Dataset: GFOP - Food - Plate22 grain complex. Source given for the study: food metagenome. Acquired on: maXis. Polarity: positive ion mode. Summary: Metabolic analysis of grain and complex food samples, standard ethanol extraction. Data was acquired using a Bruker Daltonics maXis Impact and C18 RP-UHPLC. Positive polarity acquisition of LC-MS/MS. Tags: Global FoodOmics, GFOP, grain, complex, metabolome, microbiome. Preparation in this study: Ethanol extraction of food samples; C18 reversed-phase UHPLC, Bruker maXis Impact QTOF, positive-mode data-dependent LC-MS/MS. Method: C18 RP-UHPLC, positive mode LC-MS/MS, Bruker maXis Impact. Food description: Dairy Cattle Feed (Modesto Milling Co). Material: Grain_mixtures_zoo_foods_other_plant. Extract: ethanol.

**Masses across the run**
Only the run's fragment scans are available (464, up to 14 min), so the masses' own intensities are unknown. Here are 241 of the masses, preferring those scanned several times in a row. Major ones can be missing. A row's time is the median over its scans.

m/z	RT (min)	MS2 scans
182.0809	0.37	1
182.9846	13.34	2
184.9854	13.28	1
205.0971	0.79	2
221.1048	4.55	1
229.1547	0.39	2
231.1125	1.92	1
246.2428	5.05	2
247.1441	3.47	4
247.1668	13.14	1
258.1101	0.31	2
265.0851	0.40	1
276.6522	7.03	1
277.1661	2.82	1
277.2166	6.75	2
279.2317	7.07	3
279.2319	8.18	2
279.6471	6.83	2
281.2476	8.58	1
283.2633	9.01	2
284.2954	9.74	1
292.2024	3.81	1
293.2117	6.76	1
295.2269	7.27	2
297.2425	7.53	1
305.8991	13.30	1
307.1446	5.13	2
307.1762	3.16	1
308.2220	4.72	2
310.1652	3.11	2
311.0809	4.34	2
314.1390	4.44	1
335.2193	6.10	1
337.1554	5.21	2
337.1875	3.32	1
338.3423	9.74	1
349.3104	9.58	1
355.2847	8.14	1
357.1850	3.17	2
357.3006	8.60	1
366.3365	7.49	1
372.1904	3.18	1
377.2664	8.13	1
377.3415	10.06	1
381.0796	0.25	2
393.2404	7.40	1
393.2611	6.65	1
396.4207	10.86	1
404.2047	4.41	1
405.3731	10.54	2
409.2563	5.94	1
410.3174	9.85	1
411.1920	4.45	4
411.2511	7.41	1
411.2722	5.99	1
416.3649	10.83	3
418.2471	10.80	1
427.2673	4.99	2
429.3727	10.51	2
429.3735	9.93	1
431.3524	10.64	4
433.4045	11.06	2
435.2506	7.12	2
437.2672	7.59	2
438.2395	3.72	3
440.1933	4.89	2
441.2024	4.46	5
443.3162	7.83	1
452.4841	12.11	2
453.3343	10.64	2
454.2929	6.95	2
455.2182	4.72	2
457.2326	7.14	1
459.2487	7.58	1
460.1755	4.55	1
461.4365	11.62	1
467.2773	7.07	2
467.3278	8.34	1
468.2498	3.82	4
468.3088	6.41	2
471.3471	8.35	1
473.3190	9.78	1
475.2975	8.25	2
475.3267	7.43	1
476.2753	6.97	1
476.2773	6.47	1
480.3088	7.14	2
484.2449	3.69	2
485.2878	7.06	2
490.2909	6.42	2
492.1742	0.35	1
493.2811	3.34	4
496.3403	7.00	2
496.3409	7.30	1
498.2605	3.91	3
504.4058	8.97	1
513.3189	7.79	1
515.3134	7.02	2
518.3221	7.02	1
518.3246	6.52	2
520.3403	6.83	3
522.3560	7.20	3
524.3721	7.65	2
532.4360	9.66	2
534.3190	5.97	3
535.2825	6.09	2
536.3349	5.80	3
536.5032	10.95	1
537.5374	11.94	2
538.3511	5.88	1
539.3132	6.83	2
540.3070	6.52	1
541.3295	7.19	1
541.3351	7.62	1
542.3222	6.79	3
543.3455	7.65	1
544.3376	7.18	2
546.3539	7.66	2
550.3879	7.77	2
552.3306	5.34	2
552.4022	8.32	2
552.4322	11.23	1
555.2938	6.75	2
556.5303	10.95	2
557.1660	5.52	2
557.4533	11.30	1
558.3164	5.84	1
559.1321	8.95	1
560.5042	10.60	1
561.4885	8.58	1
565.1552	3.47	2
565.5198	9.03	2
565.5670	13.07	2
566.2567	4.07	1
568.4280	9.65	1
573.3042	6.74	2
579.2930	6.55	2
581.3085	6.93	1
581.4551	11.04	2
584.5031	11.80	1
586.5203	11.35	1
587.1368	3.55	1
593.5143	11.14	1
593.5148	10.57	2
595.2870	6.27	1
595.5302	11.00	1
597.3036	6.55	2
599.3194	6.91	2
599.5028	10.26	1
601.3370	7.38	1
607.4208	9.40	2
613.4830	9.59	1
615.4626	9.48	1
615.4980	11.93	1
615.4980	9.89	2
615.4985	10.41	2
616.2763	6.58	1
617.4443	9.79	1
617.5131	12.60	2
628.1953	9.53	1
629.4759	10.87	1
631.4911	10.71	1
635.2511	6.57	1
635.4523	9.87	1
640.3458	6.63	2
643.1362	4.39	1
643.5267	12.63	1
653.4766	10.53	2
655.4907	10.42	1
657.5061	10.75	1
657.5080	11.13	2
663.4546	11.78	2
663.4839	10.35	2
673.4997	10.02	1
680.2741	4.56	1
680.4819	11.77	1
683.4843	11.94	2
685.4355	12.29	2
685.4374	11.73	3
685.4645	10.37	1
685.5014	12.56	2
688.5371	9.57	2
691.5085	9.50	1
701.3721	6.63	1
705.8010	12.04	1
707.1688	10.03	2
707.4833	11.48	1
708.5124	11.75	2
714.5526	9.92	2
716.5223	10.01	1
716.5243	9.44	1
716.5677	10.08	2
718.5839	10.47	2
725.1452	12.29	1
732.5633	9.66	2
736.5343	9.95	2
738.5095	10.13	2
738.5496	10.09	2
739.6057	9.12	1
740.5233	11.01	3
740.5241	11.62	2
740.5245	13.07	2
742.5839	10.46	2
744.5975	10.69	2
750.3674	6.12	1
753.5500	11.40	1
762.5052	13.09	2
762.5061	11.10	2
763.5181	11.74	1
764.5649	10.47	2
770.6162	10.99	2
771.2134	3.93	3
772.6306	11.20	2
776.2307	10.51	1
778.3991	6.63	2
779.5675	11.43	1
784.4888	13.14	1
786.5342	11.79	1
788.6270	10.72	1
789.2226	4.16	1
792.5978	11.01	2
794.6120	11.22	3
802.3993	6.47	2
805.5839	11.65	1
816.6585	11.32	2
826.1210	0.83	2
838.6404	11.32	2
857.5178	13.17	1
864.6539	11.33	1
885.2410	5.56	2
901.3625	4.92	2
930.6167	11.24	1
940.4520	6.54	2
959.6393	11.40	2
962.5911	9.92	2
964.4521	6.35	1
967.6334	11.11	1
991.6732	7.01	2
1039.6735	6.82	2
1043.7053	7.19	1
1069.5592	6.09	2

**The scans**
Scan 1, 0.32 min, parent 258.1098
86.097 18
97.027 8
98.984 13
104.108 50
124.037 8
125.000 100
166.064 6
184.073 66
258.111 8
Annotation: [M+H]+ of Glycero-3-phosphocholine (C8H20NO6P); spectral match. OCC(O)COP(=O)([O-])OCC[N+](C)(C)C Alternative with the same formula: LPE O-3:0 (CCCOCC(O)COP(=O)(O)OCCN).
Fragment ions:
- m/z 86.097 C5H12N+
- m/z 98.984 H4O4P+
- m/z 104.108 C5H14NO+
- m/z 125.000 C2H6O4P+
- m/z 184.073 C5H15NO4P+
- m/z 258.111 C8H21NO6P+ precursor

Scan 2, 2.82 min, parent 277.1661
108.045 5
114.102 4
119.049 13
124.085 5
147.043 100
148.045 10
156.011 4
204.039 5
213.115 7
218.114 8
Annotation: Likely Coumaroyl agmatine, NC(N)=NCCCCNC(=O)C=Cc1ccc(O)cc1 (C14H20N4O2, [M+H]+).
Fragment ions:
- m/z 108.045 C6H6NO+
- m/z 114.102 C5H12N3+ from *CCCCN=C(N)N
- m/z 119.049 C8H7O+ from *C=Cc1ccc(O)cc1
- m/z 147.043 C9H7O2+ coumaroyl acylium
Candidates for C14H20N4O2 [M+H]+, with the chance of each:
- 0.82 Coumaroyl agmatine, NC(N)=NCCCCNC(=O)C=Cc1ccc(O)cc1
- 0.18 other

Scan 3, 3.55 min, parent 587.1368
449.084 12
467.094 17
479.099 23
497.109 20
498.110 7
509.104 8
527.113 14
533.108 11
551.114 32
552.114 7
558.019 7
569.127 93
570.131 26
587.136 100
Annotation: [M+Na]+ of C26H28O14; best candidate, uncertain: Schaftoside, O=c1cc(-c2ccc(O)cc2)oc2c(C3OCC(O)C(O)C3O)c(O)c(C3OC(CO)C(O)C(O)C3O)c(O)c12.
Fragment ions:
- m/z 449.084 C22H18NaO9+
- m/z 467.094 C22H20NaO10+
- m/z 479.099 C25H19O10+
- m/z 497.109 C25H21O11+
- m/z 509.104 C24H22NaO11+
- m/z 569.127 C26H26NaO13+
- m/z 587.136 C26H28NaO14+ precursor
Candidates for C26H28O14 [M+Na]+, with the chance of each:
- 0.59 Schaftoside, O=c1cc(-c2ccc(O)cc2)oc2c(C3OCC(O)C(O)C3O)c(O)c(C3OC(CO)C(O)C(O)C3O)c(O)c12
- 0.11 Isoschaftoside, O=c1cc(-c2ccc(O)cc2)oc2c(C3OC(CO)C(O)C(O)C3O)c(O)c(C3OCC(O)C(O)C3O)c(O)c12
- 0.03 COc1ccc(-c2cc(=O)c3c(O)c(C4OCC(O)C(O)C4O)c(O)c(C4OCC(O)C(O)C4O)c3o2)cc1O
- 0.27 other

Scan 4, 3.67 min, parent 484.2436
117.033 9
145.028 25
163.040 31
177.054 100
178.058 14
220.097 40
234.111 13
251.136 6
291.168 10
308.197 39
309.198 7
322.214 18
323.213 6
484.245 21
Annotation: Level 3: C26H33N3O6 | [M+H]+ | Caffeoyl,feruloyl-spermidine or isomer | C(CCNC(=O)C=Cc1ccc(O)c(OC)c1)CNCCCNC(=O)C=Cc1ccc(O)c(O)c1.
Fragment ions:
- m/z 163.040 C9H7O3+
- m/z 177.054 C10H9O3+
- m/z 220.097 C12H14NO3+
- m/z 308.197 C16H26N3O3+
- m/z 322.214 C19H30O4+•
- m/z 484.245 C26H34N3O6+ precursor

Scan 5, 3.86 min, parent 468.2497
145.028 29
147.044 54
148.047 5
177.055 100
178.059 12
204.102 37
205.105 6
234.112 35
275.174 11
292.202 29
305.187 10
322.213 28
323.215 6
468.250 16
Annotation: [M+H]+ of C26H33N3O5; a weak lead is COc1cc(C=CC(=O)NCCCCN(CCCN)C(=O)C=Cc2ccc(O)cc2)ccc1O or something close to it.
Fragment ions:
- m/z 145.028 C9H5O2+
- m/z 147.044 C9H7O2+
- m/z 177.055 C10H9O3+
- m/z 204.102 C12H14NO2+
- m/z 234.112 C13H16NO3+
- m/z 292.202 C16H26N3O2+
- m/z 305.187 C17H25N2O3+
- m/z 322.213 C17H28N3O3+
- m/z 468.250 C26H34N3O5+ precursor
Candidates for C26H33N3O5 [M+H]+, with the chance of each:
- 0.12 COc1cc(C=CC(=O)NCCCCN(CCCN)C(=O)C=Cc2ccc(O)cc2)ccc1O
- 0.11 COc1cc(C=CC(=O)NCCCCNCCCNC(=O)C=Cc2ccc(O)cc2)ccc1O
- 0.10 COc1cc(C=CC(=O)N(CCCCN)CCCNC(=O)C=Cc2ccc(O)cc2)ccc1O
- 0.05 COc1cc(C=CC(=O)NCCCNCCCCNC(=O)C=Cc2ccc(O)cc2)ccc1O
- 0.62 other

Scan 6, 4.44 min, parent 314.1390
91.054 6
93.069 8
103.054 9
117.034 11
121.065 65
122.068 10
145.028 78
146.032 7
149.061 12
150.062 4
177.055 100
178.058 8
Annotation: Putatively feruloyltyramine (C18H19NO4, [M+H]+): COc1cc(C=CC(=O)NCCc2ccc(O)cc2)ccc1O.
Fragment ions:
- m/z 91.054 C7H7+ benzyl/tropylium
- m/z 93.069 C7H9+
- m/z 103.054 C8H7+
- m/z 117.034 C8H5O+
- m/z 121.065 C8H9O+ from *CCc1ccc(O)cc1
- m/z 145.028 C9H5O2+
- m/z 149.061 C9H9O2+ from *C=Cc1ccc(O)c(OC)c1
- m/z 177.055 C10H9O3+ feruloyl acylium

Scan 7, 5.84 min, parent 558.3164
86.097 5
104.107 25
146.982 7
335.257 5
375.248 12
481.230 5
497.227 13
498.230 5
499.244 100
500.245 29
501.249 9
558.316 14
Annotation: Lipid PC 18:1 (C26H50NO8P, [M+Na]+); chains and positions are not fixed.
Fragment ions:
- m/z 86.097 C5H12N+
- m/z 104.107 C5H14NO+
- m/z 146.982 C2H5NaO4P+
- m/z 335.257 C21H35O3+
- m/z 499.244 C23H41NaO8P+

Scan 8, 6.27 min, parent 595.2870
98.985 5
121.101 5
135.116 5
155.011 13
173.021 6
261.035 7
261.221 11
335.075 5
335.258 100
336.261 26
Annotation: Probably LPI 18:3, C27H47O12P, as [M+H]+.
Fragment ions:
- m/z 98.985 H4O4P+
- m/z 121.101 C9H13+
- m/z 135.116 C10H15+
- m/z 155.011 C3H8O5P+
- m/z 173.021 C3H10O6P+
- m/z 261.221 C18H29O+
- m/z 335.075 C9H20O11P+
- m/z 335.258 C21H35O3+

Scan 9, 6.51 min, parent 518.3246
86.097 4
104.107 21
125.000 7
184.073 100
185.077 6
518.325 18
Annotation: LPC 18:3, C26H48NO7P, [M+H]+; lysophosphatidylcholine by its class-specific fragments. Double-bond position and branching are not determined.
Fragment ions:
- m/z 86.097 C5H12N+
- m/z 104.107 C5H14NO+
- m/z 125.000 C2H6O4P+
- m/z 184.073 C5H15NO4P+
- m/z 518.325 C26H49NO7P+ precursor

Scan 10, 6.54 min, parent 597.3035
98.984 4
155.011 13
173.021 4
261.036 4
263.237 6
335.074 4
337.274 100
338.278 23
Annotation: A weak lead: LPI 18:2, C27H49O12P, [M+H]+.
Fragment ions:
- m/z 98.984 H4O4P+
- m/z 155.011 C3H8O5P+
- m/z 173.021 C3H10O6P+
- m/z 261.036 C6H14O9P+
- m/z 263.237 C18H31O+
- m/z 335.074 C9H20O11P+
- m/z 337.274 C21H37O3+

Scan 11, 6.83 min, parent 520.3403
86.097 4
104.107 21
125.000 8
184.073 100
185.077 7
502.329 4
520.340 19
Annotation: Level 3: LPC 18:2 | C26H50NO7P | [M+H]+. The chain is known only by its carbons and double bonds.
Fragment ions:
- m/z 86.097 C5H12N+
- m/z 104.107 C5H14NO+
- m/z 125.000 C2H6O4P+
- m/z 184.073 C5H15NO4P+
- m/z 502.329 C26H49NO6P+
- m/z 520.340 C26H51NO7P+ precursor

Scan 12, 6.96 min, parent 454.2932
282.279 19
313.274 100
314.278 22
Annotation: lysophosphatidylethanolamine; LPE 16:0; C21H44NO7P; [M+H]+.
Fragment ions:
- m/z 282.279 C18H36NO+
- m/z 313.274 C19H37O3+

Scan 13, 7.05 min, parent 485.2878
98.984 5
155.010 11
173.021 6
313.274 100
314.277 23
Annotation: C22H45O9P, seen as [M+H]+: LPG 16:0.
Fragment ions:
- m/z 155.010 C3H8O5P+
- m/z 173.021 C3H10O6P+
- m/z 313.274 C19H37O3+

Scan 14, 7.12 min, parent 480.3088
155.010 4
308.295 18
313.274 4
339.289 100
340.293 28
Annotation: Fragments are those of a lysophosphatidylethanolamine. Mass fits LPE 18:1, C23H46NO7P, as [M+H]+.
Fragment ions:
- m/z 155.010 C3H8O5P+
- m/z 308.295 C20H38NO+
- m/z 313.274 C19H37O3+
- m/z 339.289 C21H39O3+

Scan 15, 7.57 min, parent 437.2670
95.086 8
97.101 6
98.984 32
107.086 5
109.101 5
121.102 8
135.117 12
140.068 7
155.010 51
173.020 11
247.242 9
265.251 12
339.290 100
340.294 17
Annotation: C21H41O7P, seen as [M+H]+: LPA 18:1.
Fragment ions:
- m/z 95.086 C7H11+
- m/z 97.101 C7H13+
- m/z 98.984 H4O4P+
- m/z 107.086 C8H11+
- m/z 109.101 C8H13+
- m/z 121.102 C9H13+
- m/z 135.117 C10H15+
- m/z 155.010 C3H8O5P+
- m/z 173.020 C3H10O6P+
- m/z 247.242 C18H31+
- m/z 339.290 C21H39O3+

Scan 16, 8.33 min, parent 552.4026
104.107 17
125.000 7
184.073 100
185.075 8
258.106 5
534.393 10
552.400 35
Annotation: [M+H]+ of LPC 20:0, C28H58NO7P (rule-based lipid annotation).
Fragment ions:
- m/z 104.107 C5H14NO+
- m/z 125.000 C2H6O4P+
- m/z 184.073 C5H15NO4P+
- m/z 534.393 C28H57NO6P+
- m/z 552.400 C28H59NO7P+ precursor

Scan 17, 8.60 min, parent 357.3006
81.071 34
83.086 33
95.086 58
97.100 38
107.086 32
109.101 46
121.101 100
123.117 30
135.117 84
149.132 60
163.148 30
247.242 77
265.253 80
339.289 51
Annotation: Lipid MG 18:1 (C21H40O4, [M+H]+), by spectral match.
Fragment ions:
- m/z 83.086 C6H11+
- m/z 95.086 C7H11+
- m/z 97.100 C7H13+
- m/z 107.086 C8H11+
- m/z 109.101 C8H13+
- m/z 121.101 C9H13+
- m/z 123.117 C9H15+
- m/z 135.117 C10H15+
- m/z 149.132 C11H17+
- m/z 163.148 C12H19+
- m/z 247.242 C18H31+
- m/z 265.253 C18H33O+
- m/z 339.289 C21H39O3+

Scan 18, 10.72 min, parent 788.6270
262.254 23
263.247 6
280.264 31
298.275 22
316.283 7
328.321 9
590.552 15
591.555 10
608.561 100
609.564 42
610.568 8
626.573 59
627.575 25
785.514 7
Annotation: A weak lead: HexCer 38:1;O4, C44H85NO10, [M+H]+.
Fragment ions:
- m/z 280.264 C18H34NO+
- m/z 328.321 C20H42NO2+
- m/z 590.552 C38H72NO3+
- m/z 608.561 C38H74NO4+
- m/z 626.573 C38H76NO5+

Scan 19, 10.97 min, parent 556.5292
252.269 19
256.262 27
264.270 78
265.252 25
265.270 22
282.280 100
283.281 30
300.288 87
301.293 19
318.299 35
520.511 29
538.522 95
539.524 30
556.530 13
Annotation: Probably Cer 34:0;O3, C34H69NO4, as [M+H]+.

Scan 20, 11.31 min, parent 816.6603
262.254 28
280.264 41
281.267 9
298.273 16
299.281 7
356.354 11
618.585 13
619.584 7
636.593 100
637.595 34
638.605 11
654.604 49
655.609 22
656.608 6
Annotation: A weak lead: HexCer 40:1;O4, C46H89NO10, [M+H]+.
Fragment ions:
- m/z 262.254 C18H32N+
- m/z 280.264 C18H34NO+
- m/z 636.593 C40H78NO4+
- m/z 654.604 C40H80NO5+

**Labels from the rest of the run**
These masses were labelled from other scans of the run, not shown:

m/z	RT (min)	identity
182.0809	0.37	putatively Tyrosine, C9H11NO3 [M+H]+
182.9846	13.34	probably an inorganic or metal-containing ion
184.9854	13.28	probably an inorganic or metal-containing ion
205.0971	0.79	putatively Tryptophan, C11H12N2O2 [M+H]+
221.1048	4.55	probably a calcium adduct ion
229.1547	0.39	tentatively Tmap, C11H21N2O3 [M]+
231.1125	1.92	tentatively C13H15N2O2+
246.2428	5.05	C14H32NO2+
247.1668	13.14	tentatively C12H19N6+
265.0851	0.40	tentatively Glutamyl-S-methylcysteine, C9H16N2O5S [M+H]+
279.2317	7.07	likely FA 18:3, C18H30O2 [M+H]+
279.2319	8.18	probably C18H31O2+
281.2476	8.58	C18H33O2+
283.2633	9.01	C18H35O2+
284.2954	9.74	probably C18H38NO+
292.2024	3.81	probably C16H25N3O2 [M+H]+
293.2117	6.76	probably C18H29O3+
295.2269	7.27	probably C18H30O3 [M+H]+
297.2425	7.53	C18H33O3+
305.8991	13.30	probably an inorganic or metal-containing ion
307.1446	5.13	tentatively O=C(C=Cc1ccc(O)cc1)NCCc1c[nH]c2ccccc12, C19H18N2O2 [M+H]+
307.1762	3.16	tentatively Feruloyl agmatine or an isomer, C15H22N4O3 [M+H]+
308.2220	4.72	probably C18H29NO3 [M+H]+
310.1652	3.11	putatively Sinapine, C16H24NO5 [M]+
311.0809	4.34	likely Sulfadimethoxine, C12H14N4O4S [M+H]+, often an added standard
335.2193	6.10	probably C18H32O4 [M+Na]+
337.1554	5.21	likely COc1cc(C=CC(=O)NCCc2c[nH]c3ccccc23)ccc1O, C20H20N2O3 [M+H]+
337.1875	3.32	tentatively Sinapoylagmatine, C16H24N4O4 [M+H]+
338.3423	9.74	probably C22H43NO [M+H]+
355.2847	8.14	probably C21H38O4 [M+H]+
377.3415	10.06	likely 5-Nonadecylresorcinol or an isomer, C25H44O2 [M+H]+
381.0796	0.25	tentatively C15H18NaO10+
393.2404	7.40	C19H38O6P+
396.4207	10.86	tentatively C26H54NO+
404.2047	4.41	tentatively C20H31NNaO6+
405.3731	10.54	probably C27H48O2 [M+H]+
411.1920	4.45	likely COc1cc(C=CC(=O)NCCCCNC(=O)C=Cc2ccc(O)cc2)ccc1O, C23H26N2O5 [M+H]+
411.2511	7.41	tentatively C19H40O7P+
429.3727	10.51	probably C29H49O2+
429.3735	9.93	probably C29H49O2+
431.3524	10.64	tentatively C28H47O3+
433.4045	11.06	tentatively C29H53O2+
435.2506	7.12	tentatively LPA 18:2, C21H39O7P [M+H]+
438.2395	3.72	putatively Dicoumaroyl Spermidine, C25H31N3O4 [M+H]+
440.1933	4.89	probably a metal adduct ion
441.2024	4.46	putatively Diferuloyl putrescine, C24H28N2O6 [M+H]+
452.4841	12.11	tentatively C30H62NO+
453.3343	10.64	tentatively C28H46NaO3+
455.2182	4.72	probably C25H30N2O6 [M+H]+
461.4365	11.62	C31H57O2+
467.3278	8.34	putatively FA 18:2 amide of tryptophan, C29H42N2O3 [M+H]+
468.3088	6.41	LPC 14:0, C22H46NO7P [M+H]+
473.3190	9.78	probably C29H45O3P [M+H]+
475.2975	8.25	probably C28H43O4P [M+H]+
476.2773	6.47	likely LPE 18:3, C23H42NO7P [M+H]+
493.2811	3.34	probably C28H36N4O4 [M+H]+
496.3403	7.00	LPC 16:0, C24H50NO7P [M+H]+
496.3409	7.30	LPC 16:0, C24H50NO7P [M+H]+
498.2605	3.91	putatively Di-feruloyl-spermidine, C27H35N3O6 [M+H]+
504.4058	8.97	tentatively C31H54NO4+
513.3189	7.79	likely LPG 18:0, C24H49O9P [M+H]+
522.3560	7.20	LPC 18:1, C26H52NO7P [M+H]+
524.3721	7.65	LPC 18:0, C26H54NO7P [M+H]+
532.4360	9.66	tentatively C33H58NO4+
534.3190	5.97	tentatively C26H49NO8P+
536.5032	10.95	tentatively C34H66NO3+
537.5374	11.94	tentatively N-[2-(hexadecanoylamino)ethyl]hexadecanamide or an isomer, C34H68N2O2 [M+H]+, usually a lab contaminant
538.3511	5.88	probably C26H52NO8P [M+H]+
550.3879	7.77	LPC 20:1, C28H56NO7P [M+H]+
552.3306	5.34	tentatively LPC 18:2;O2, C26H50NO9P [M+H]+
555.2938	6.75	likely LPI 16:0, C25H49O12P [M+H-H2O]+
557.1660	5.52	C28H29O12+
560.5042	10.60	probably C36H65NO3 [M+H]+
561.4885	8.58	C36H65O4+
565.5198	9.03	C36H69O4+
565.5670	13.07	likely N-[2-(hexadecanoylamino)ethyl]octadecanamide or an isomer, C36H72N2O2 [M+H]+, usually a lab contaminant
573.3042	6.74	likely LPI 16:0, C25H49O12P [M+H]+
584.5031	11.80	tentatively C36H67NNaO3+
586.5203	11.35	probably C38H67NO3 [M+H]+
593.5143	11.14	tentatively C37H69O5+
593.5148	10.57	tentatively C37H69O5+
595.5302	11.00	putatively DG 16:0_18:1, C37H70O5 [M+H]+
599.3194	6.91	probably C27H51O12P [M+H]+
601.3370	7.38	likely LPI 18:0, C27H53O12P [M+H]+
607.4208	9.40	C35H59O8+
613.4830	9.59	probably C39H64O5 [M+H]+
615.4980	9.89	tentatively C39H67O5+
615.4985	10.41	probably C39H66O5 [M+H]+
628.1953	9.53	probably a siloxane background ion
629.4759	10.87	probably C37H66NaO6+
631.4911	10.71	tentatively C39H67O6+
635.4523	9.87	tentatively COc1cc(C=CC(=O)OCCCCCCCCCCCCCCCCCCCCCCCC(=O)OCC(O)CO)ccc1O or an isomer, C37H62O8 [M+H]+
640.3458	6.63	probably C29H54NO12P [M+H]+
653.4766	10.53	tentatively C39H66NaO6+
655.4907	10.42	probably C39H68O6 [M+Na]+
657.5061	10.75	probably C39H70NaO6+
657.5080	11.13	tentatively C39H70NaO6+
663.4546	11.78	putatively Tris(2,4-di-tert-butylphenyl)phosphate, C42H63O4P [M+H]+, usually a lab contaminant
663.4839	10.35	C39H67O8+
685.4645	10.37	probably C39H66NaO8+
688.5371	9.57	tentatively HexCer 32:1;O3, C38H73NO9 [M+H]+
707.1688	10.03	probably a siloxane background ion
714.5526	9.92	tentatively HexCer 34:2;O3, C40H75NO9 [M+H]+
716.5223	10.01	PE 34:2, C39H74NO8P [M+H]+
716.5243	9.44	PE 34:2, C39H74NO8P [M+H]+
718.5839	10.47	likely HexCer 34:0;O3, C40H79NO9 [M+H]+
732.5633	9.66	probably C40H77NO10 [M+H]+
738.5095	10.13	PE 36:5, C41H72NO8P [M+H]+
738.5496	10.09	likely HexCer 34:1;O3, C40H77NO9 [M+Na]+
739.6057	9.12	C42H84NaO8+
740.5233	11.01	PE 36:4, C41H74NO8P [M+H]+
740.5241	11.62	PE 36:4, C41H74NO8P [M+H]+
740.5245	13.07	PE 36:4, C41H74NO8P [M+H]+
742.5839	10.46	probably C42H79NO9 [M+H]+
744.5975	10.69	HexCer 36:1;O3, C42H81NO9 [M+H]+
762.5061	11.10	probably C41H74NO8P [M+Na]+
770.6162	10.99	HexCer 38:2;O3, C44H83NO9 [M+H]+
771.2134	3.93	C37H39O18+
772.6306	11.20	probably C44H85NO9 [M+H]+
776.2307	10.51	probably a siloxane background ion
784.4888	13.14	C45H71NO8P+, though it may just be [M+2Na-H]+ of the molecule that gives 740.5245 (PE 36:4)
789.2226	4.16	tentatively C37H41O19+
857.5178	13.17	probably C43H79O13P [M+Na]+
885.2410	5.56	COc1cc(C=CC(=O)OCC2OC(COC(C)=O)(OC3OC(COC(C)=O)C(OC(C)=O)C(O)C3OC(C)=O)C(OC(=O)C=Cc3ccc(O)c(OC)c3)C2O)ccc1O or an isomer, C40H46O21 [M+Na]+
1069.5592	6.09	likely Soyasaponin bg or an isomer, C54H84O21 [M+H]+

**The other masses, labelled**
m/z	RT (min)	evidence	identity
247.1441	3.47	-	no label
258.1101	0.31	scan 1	putatively Glycero-3-phosphocholine or an isomer, C8H20NO6P [M+H]+
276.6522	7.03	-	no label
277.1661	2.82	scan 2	likely Coumaroyl agmatine, C14H20N4O2 [M+H]+
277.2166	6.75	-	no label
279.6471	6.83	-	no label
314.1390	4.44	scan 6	putatively feruloyltyramine, C18H19NO4 [M+H]+
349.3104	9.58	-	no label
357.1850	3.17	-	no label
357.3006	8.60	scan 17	putatively MG 18:1, C21H40O4 [M+H]+
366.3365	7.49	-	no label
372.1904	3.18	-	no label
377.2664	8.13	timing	probably [M+Na]+ of the molecule that gives 355.2847 (C21H38O4)
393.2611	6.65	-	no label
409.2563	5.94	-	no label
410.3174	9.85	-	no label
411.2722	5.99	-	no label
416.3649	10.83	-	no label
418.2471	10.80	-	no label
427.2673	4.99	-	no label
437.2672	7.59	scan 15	putatively LPA 18:1, C21H41O7P [M+H]+
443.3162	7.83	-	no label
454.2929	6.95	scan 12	LPE 16:0, C21H44NO7P [M+H]+
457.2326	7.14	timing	probably [M+Na]+ of the molecule that gives 435.2506 (tentatively LPA 18:2)
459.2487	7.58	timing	probably [M+Na]+ of the molecule that gives 437.2672 (putatively LPA 18:1)
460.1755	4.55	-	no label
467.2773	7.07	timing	probably [M+H-H2O]+ of the molecule that gives 485.2878 (putatively LPG 16:0)
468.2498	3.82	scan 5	tentatively COc1cc(C=CC(=O)NCCCCN(CCCN)C(=O)C=Cc2ccc(O)cc2)ccc1O or an isomer, C26H33N3O5 [M+H]+
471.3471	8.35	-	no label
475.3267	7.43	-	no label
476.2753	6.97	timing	probably [M+Na]+ of the molecule that gives 454.2929 (LPE 16:0)
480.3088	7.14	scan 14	LPE 18:1, C23H46NO7P [M+H]+
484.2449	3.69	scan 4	tentatively Caffeoyl,feruloyl-spermidine or an isomer, C26H33N3O6 [M+H]+
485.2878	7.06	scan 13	putatively LPG 16:0, C22H45O9P [M+H]+
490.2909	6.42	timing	probably [M+Na]+ of the molecule that gives 468.3088 (LPC 14:0)
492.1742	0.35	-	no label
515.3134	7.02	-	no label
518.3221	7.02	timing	probably [M+Na]+ of the molecule that gives 496.3403 (LPC 16:0)
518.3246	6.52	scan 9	LPC 18:3, C26H48NO7P [M+H]+
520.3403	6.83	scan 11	LPC 18:2, C26H50NO7P [M+H]+
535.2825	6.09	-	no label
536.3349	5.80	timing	probably [M+H]+ of the molecule that gives 558.3164 (PC 18:1)
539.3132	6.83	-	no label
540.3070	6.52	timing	probably [M+Na]+ of the molecule that gives 518.3246 (LPC 18:3)
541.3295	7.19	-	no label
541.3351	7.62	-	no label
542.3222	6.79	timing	probably [M+Na]+ of the molecule that gives 520.3403 (LPC 18:2)
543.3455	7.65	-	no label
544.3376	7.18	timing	probably [M+Na]+ of the molecule that gives 522.3560 (LPC 18:1)
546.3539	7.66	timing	probably [M+Na]+ of the molecule that gives 524.3721 (LPC 18:0)
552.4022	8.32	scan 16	LPC 20:0, C28H58NO7P [M+H]+
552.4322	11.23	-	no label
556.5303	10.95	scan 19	likely Cer 34:0;O3, C34H69NO4 [M+H]+
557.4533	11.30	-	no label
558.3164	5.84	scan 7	PC 18:1, C26H50NO8P [M+Na]+
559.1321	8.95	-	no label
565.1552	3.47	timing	probably [M+H]+ of the molecule that gives 587.1368 (tentatively Schaftoside)
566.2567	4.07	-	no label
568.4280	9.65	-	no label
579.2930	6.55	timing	probably [M+H-H2O]+ of the molecule that gives 597.3036 (tentatively LPI 18:2)
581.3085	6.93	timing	probably [M+H-H2O]+ of the molecule that gives 599.3194 (C27H51O12P)
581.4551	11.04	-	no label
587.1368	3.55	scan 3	tentatively Schaftoside, C26H28O14 [M+Na]+
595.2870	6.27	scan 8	likely LPI 18:3, C27H47O12P [M+H]+
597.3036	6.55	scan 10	tentatively LPI 18:2, C27H49O12P [M+H]+
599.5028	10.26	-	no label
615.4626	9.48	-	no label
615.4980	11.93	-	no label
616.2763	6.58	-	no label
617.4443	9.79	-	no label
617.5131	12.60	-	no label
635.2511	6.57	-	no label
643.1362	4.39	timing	probably [2M+Na]+ of the molecule that gives 311.0809 (likely Sulfadimethoxine), often an added standard
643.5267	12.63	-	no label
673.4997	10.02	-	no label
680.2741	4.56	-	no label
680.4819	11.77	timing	probably [M+NH4]+ of the molecule that gives 663.4546 (putatively Tris(2,4-di-tert-butylphenyl)phosphate), usually a lab contaminant
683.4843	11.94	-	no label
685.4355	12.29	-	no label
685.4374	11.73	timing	probably [M+Na]+ of the molecule that gives 663.4546 (putatively Tris(2,4-di-tert-butylphenyl)phosphate), usually a lab contaminant
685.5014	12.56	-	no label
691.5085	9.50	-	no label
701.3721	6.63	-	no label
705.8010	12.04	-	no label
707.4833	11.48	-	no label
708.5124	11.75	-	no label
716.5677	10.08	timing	probably [M+H]+ of the molecule that gives 738.5496 (likely HexCer 34:1;O3)
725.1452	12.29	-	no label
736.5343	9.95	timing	probably [M+Na]+ of the molecule that gives 714.5526 (tentatively HexCer 34:2;O3)
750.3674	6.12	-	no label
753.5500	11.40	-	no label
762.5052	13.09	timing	probably [M+Na]+ of the molecule that gives 740.5245 (PE 36:4)
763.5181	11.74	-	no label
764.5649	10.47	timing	probably [M+Na]+ of the molecule that gives 742.5839 (C42H79NO9)
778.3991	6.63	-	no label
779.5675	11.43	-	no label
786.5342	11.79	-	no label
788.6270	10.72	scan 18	tentatively HexCer 38:1;O4, C44H85NO10 [M+H]+
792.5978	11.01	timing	probably [M+Na]+ of the molecule that gives 770.6162 (HexCer 38:2;O3)
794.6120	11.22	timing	probably [M+Na]+ of the molecule that gives 772.6306 (C44H85NO9)
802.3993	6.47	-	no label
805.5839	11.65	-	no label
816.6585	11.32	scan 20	tentatively HexCer 40:1;O4, C46H89NO10 [M+H]+
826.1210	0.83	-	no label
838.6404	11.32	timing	probably [M+Na]+ of the molecule that gives 816.6585 (tentatively HexCer 40:1;O4)
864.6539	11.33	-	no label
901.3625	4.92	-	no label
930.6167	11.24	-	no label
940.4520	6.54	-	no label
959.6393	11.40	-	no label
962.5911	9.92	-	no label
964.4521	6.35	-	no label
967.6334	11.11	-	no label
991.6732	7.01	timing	probably [2M+H]+ of the molecule that gives 496.3403 (LPC 16:0)
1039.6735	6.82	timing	probably [2M+H]+ of the molecule that gives 520.3403 (LPC 18:2)
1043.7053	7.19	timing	probably [2M+H]+ of the molecule that gives 522.3560 (LPC 18:1)

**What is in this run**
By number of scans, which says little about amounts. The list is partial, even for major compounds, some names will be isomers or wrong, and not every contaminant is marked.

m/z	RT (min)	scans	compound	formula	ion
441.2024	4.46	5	putatively Diferuloyl putrescine	C24H28N2O6	[M+H]+
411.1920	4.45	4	likely COc1cc(C=CC(=O)NCCCCNC(=O)C=Cc2ccc(O)cc2)ccc1O	C23H26N2O5	[M+H]+
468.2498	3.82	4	tentatively COc1cc(C=CC(=O)NCCCCN(CCCN)C(=O)C=Cc2ccc(O)cc2)ccc1O or an isomer	C26H33N3O5	[M+H]+
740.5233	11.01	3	PE 36:4	C41H74NO8P	[M+H]+
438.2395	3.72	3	putatively Dicoumaroyl Spermidine	C25H31N3O4	[M+H]+
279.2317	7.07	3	likely FA 18:3	C18H30O2	[M+H]+
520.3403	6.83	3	LPC 18:2	C26H50NO7P	[M+H]+
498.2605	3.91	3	putatively Di-feruloyl-spermidine	C27H35N3O6	[M+H]+
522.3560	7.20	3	LPC 18:1	C26H52NO7P	[M+H]+
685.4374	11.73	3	putatively Tris(2,4-di-tert-butylphenyl)phosphate, usually a lab contaminant	C42H63O4P	probably [M+Na]+
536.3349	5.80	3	PC 18:1	C26H50NO8P	probably [M+H]+
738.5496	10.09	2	likely HexCer 34:1;O3	C40H77NO9	[M+Na]+
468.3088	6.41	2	LPC 14:0	C22H46NO7P	[M+H]+
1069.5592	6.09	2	likely Soyasaponin bg or an isomer	C54H84O21	[M+H]+
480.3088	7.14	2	LPE 18:1	C23H46NO7P	[M+H]+
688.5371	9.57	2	tentatively HexCer 32:1;O3	C38H73NO9	[M+H]+
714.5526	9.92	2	tentatively HexCer 34:2;O3	C40H75NO9	[M+H]+
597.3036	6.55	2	tentatively LPI 18:2	C27H49O12P	[M+H]+
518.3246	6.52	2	LPC 18:3	C26H48NO7P	[M+H]+
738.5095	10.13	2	PE 36:5	C41H72NO8P	[M+H]+
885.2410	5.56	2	COc1cc(C=CC(=O)OCC2OC(COC(C)=O)(OC3OC(COC(C)=O)C(OC(C)=O)C(O)C3OC(C)=O)C(OC(=O)C=Cc3ccc(O)c(OC)c3)C2O)ccc1O or an isomer	C40H46O21	[M+Na]+
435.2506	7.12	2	tentatively LPA 18:2	C21H39O7P	[M+H]+
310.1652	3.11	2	putatively Sinapine	C16H24NO5	[M]+
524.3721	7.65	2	LPC 18:0	C26H54NO7P	[M+H]+
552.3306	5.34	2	tentatively LPC 18:2;O2	C26H50NO9P	[M+H]+
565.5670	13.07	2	likely N-[2-(hexadecanoylamino)ethyl]octadecanamide or an isomer, usually a lab contaminant	C36H72N2O2	[M+H]+
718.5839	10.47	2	likely HexCer 34:0;O3	C40H79NO9	[M+H]+
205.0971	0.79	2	putatively Tryptophan	C11H12N2O2	[M+H]+
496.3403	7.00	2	LPC 16:0	C24H50NO7P	[M+H]+
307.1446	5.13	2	tentatively O=C(C=Cc1ccc(O)cc1)NCCc1c[nH]c2ccccc12	C19H18N2O2	[M+H]+
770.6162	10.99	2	HexCer 38:2;O3	C44H83NO9	[M+H]+
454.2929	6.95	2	LPE 16:0	C21H44NO7P	[M+H]+
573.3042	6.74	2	likely LPI 16:0	C25H49O12P	[M+H]+
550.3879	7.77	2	LPC 20:1	C28H56NO7P	[M+H]+
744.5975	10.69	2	HexCer 36:1;O3	C42H81NO9	[M+H]+
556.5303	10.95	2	likely Cer 34:0;O3	C34H69NO4	[M+H]+
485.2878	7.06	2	putatively LPG 16:0	C22H45O9P	[M+H]+
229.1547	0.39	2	tentatively Tmap	C11H21N2O3	[M]+
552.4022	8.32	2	LPC 20:0	C28H58NO7P	[M+H]+
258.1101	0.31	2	putatively Glycero-3-phosphocholine or an isomer	C8H20NO6P	[M+H]+
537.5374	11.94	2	tentatively N-[2-(hexadecanoylamino)ethyl]hexadecanamide or an isomer, usually a lab contaminant	C34H68N2O2	[M+H]+
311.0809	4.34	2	likely Sulfadimethoxine, often an added standard	C12H14N4O4S	[M+H]+
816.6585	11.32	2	tentatively HexCer 40:1;O4	C46H89NO10	[M+H]+
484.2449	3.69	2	tentatively Caffeoyl,feruloyl-spermidine or an isomer	C26H33N3O6	[M+H]+
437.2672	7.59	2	putatively LPA 18:1	C21H41O7P	[M+H]+
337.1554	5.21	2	likely COc1cc(C=CC(=O)NCCc2c[nH]c3ccccc23)ccc1O	C20H20N2O3	[M+H]+
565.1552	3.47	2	tentatively Schaftoside	C26H28O14	probably [M+H]+
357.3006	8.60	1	putatively MG 18:1	C21H40O4	[M+H]+
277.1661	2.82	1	likely Coumaroyl agmatine	C14H20N4O2	[M+H]+
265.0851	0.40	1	tentatively Glutamyl-S-methylcysteine	C9H16N2O5S	[M+H]+
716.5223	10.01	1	PE 34:2	C39H74NO8P	[M+H]+
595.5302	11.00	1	putatively DG 16:0_18:1	C37H70O5	[M+H]+
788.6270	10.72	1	tentatively HexCer 38:1;O4	C44H85NO10	[M+H]+
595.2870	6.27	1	likely LPI 18:3	C27H47O12P	[M+H]+
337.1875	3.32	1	tentatively Sinapoylagmatine	C16H24N4O4	[M+H]+
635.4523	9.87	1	tentatively COc1cc(C=CC(=O)OCCCCCCCCCCCCCCCCCCCCCCCC(=O)OCC(O)CO)ccc1O or an isomer	C37H62O8	[M+H]+
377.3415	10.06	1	likely 5-Nonadecylresorcinol or an isomer	C25H44O2	[M+H]+
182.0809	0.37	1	putatively Tyrosine	C9H11NO3	[M+H]+
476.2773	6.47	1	likely LPE 18:3	C23H42NO7P	[M+H]+
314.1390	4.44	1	putatively feruloyltyramine	C18H19NO4	[M+H]+
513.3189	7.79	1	likely LPG 18:0	C24H49O9P	[M+H]+
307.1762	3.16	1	tentatively Feruloyl agmatine or an isomer	C15H22N4O3	[M+H]+
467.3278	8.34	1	putatively FA 18:2 amide of tryptophan	C29H42N2O3	[M+H]+
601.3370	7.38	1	likely LPI 18:0	C27H53O12P	[M+H]+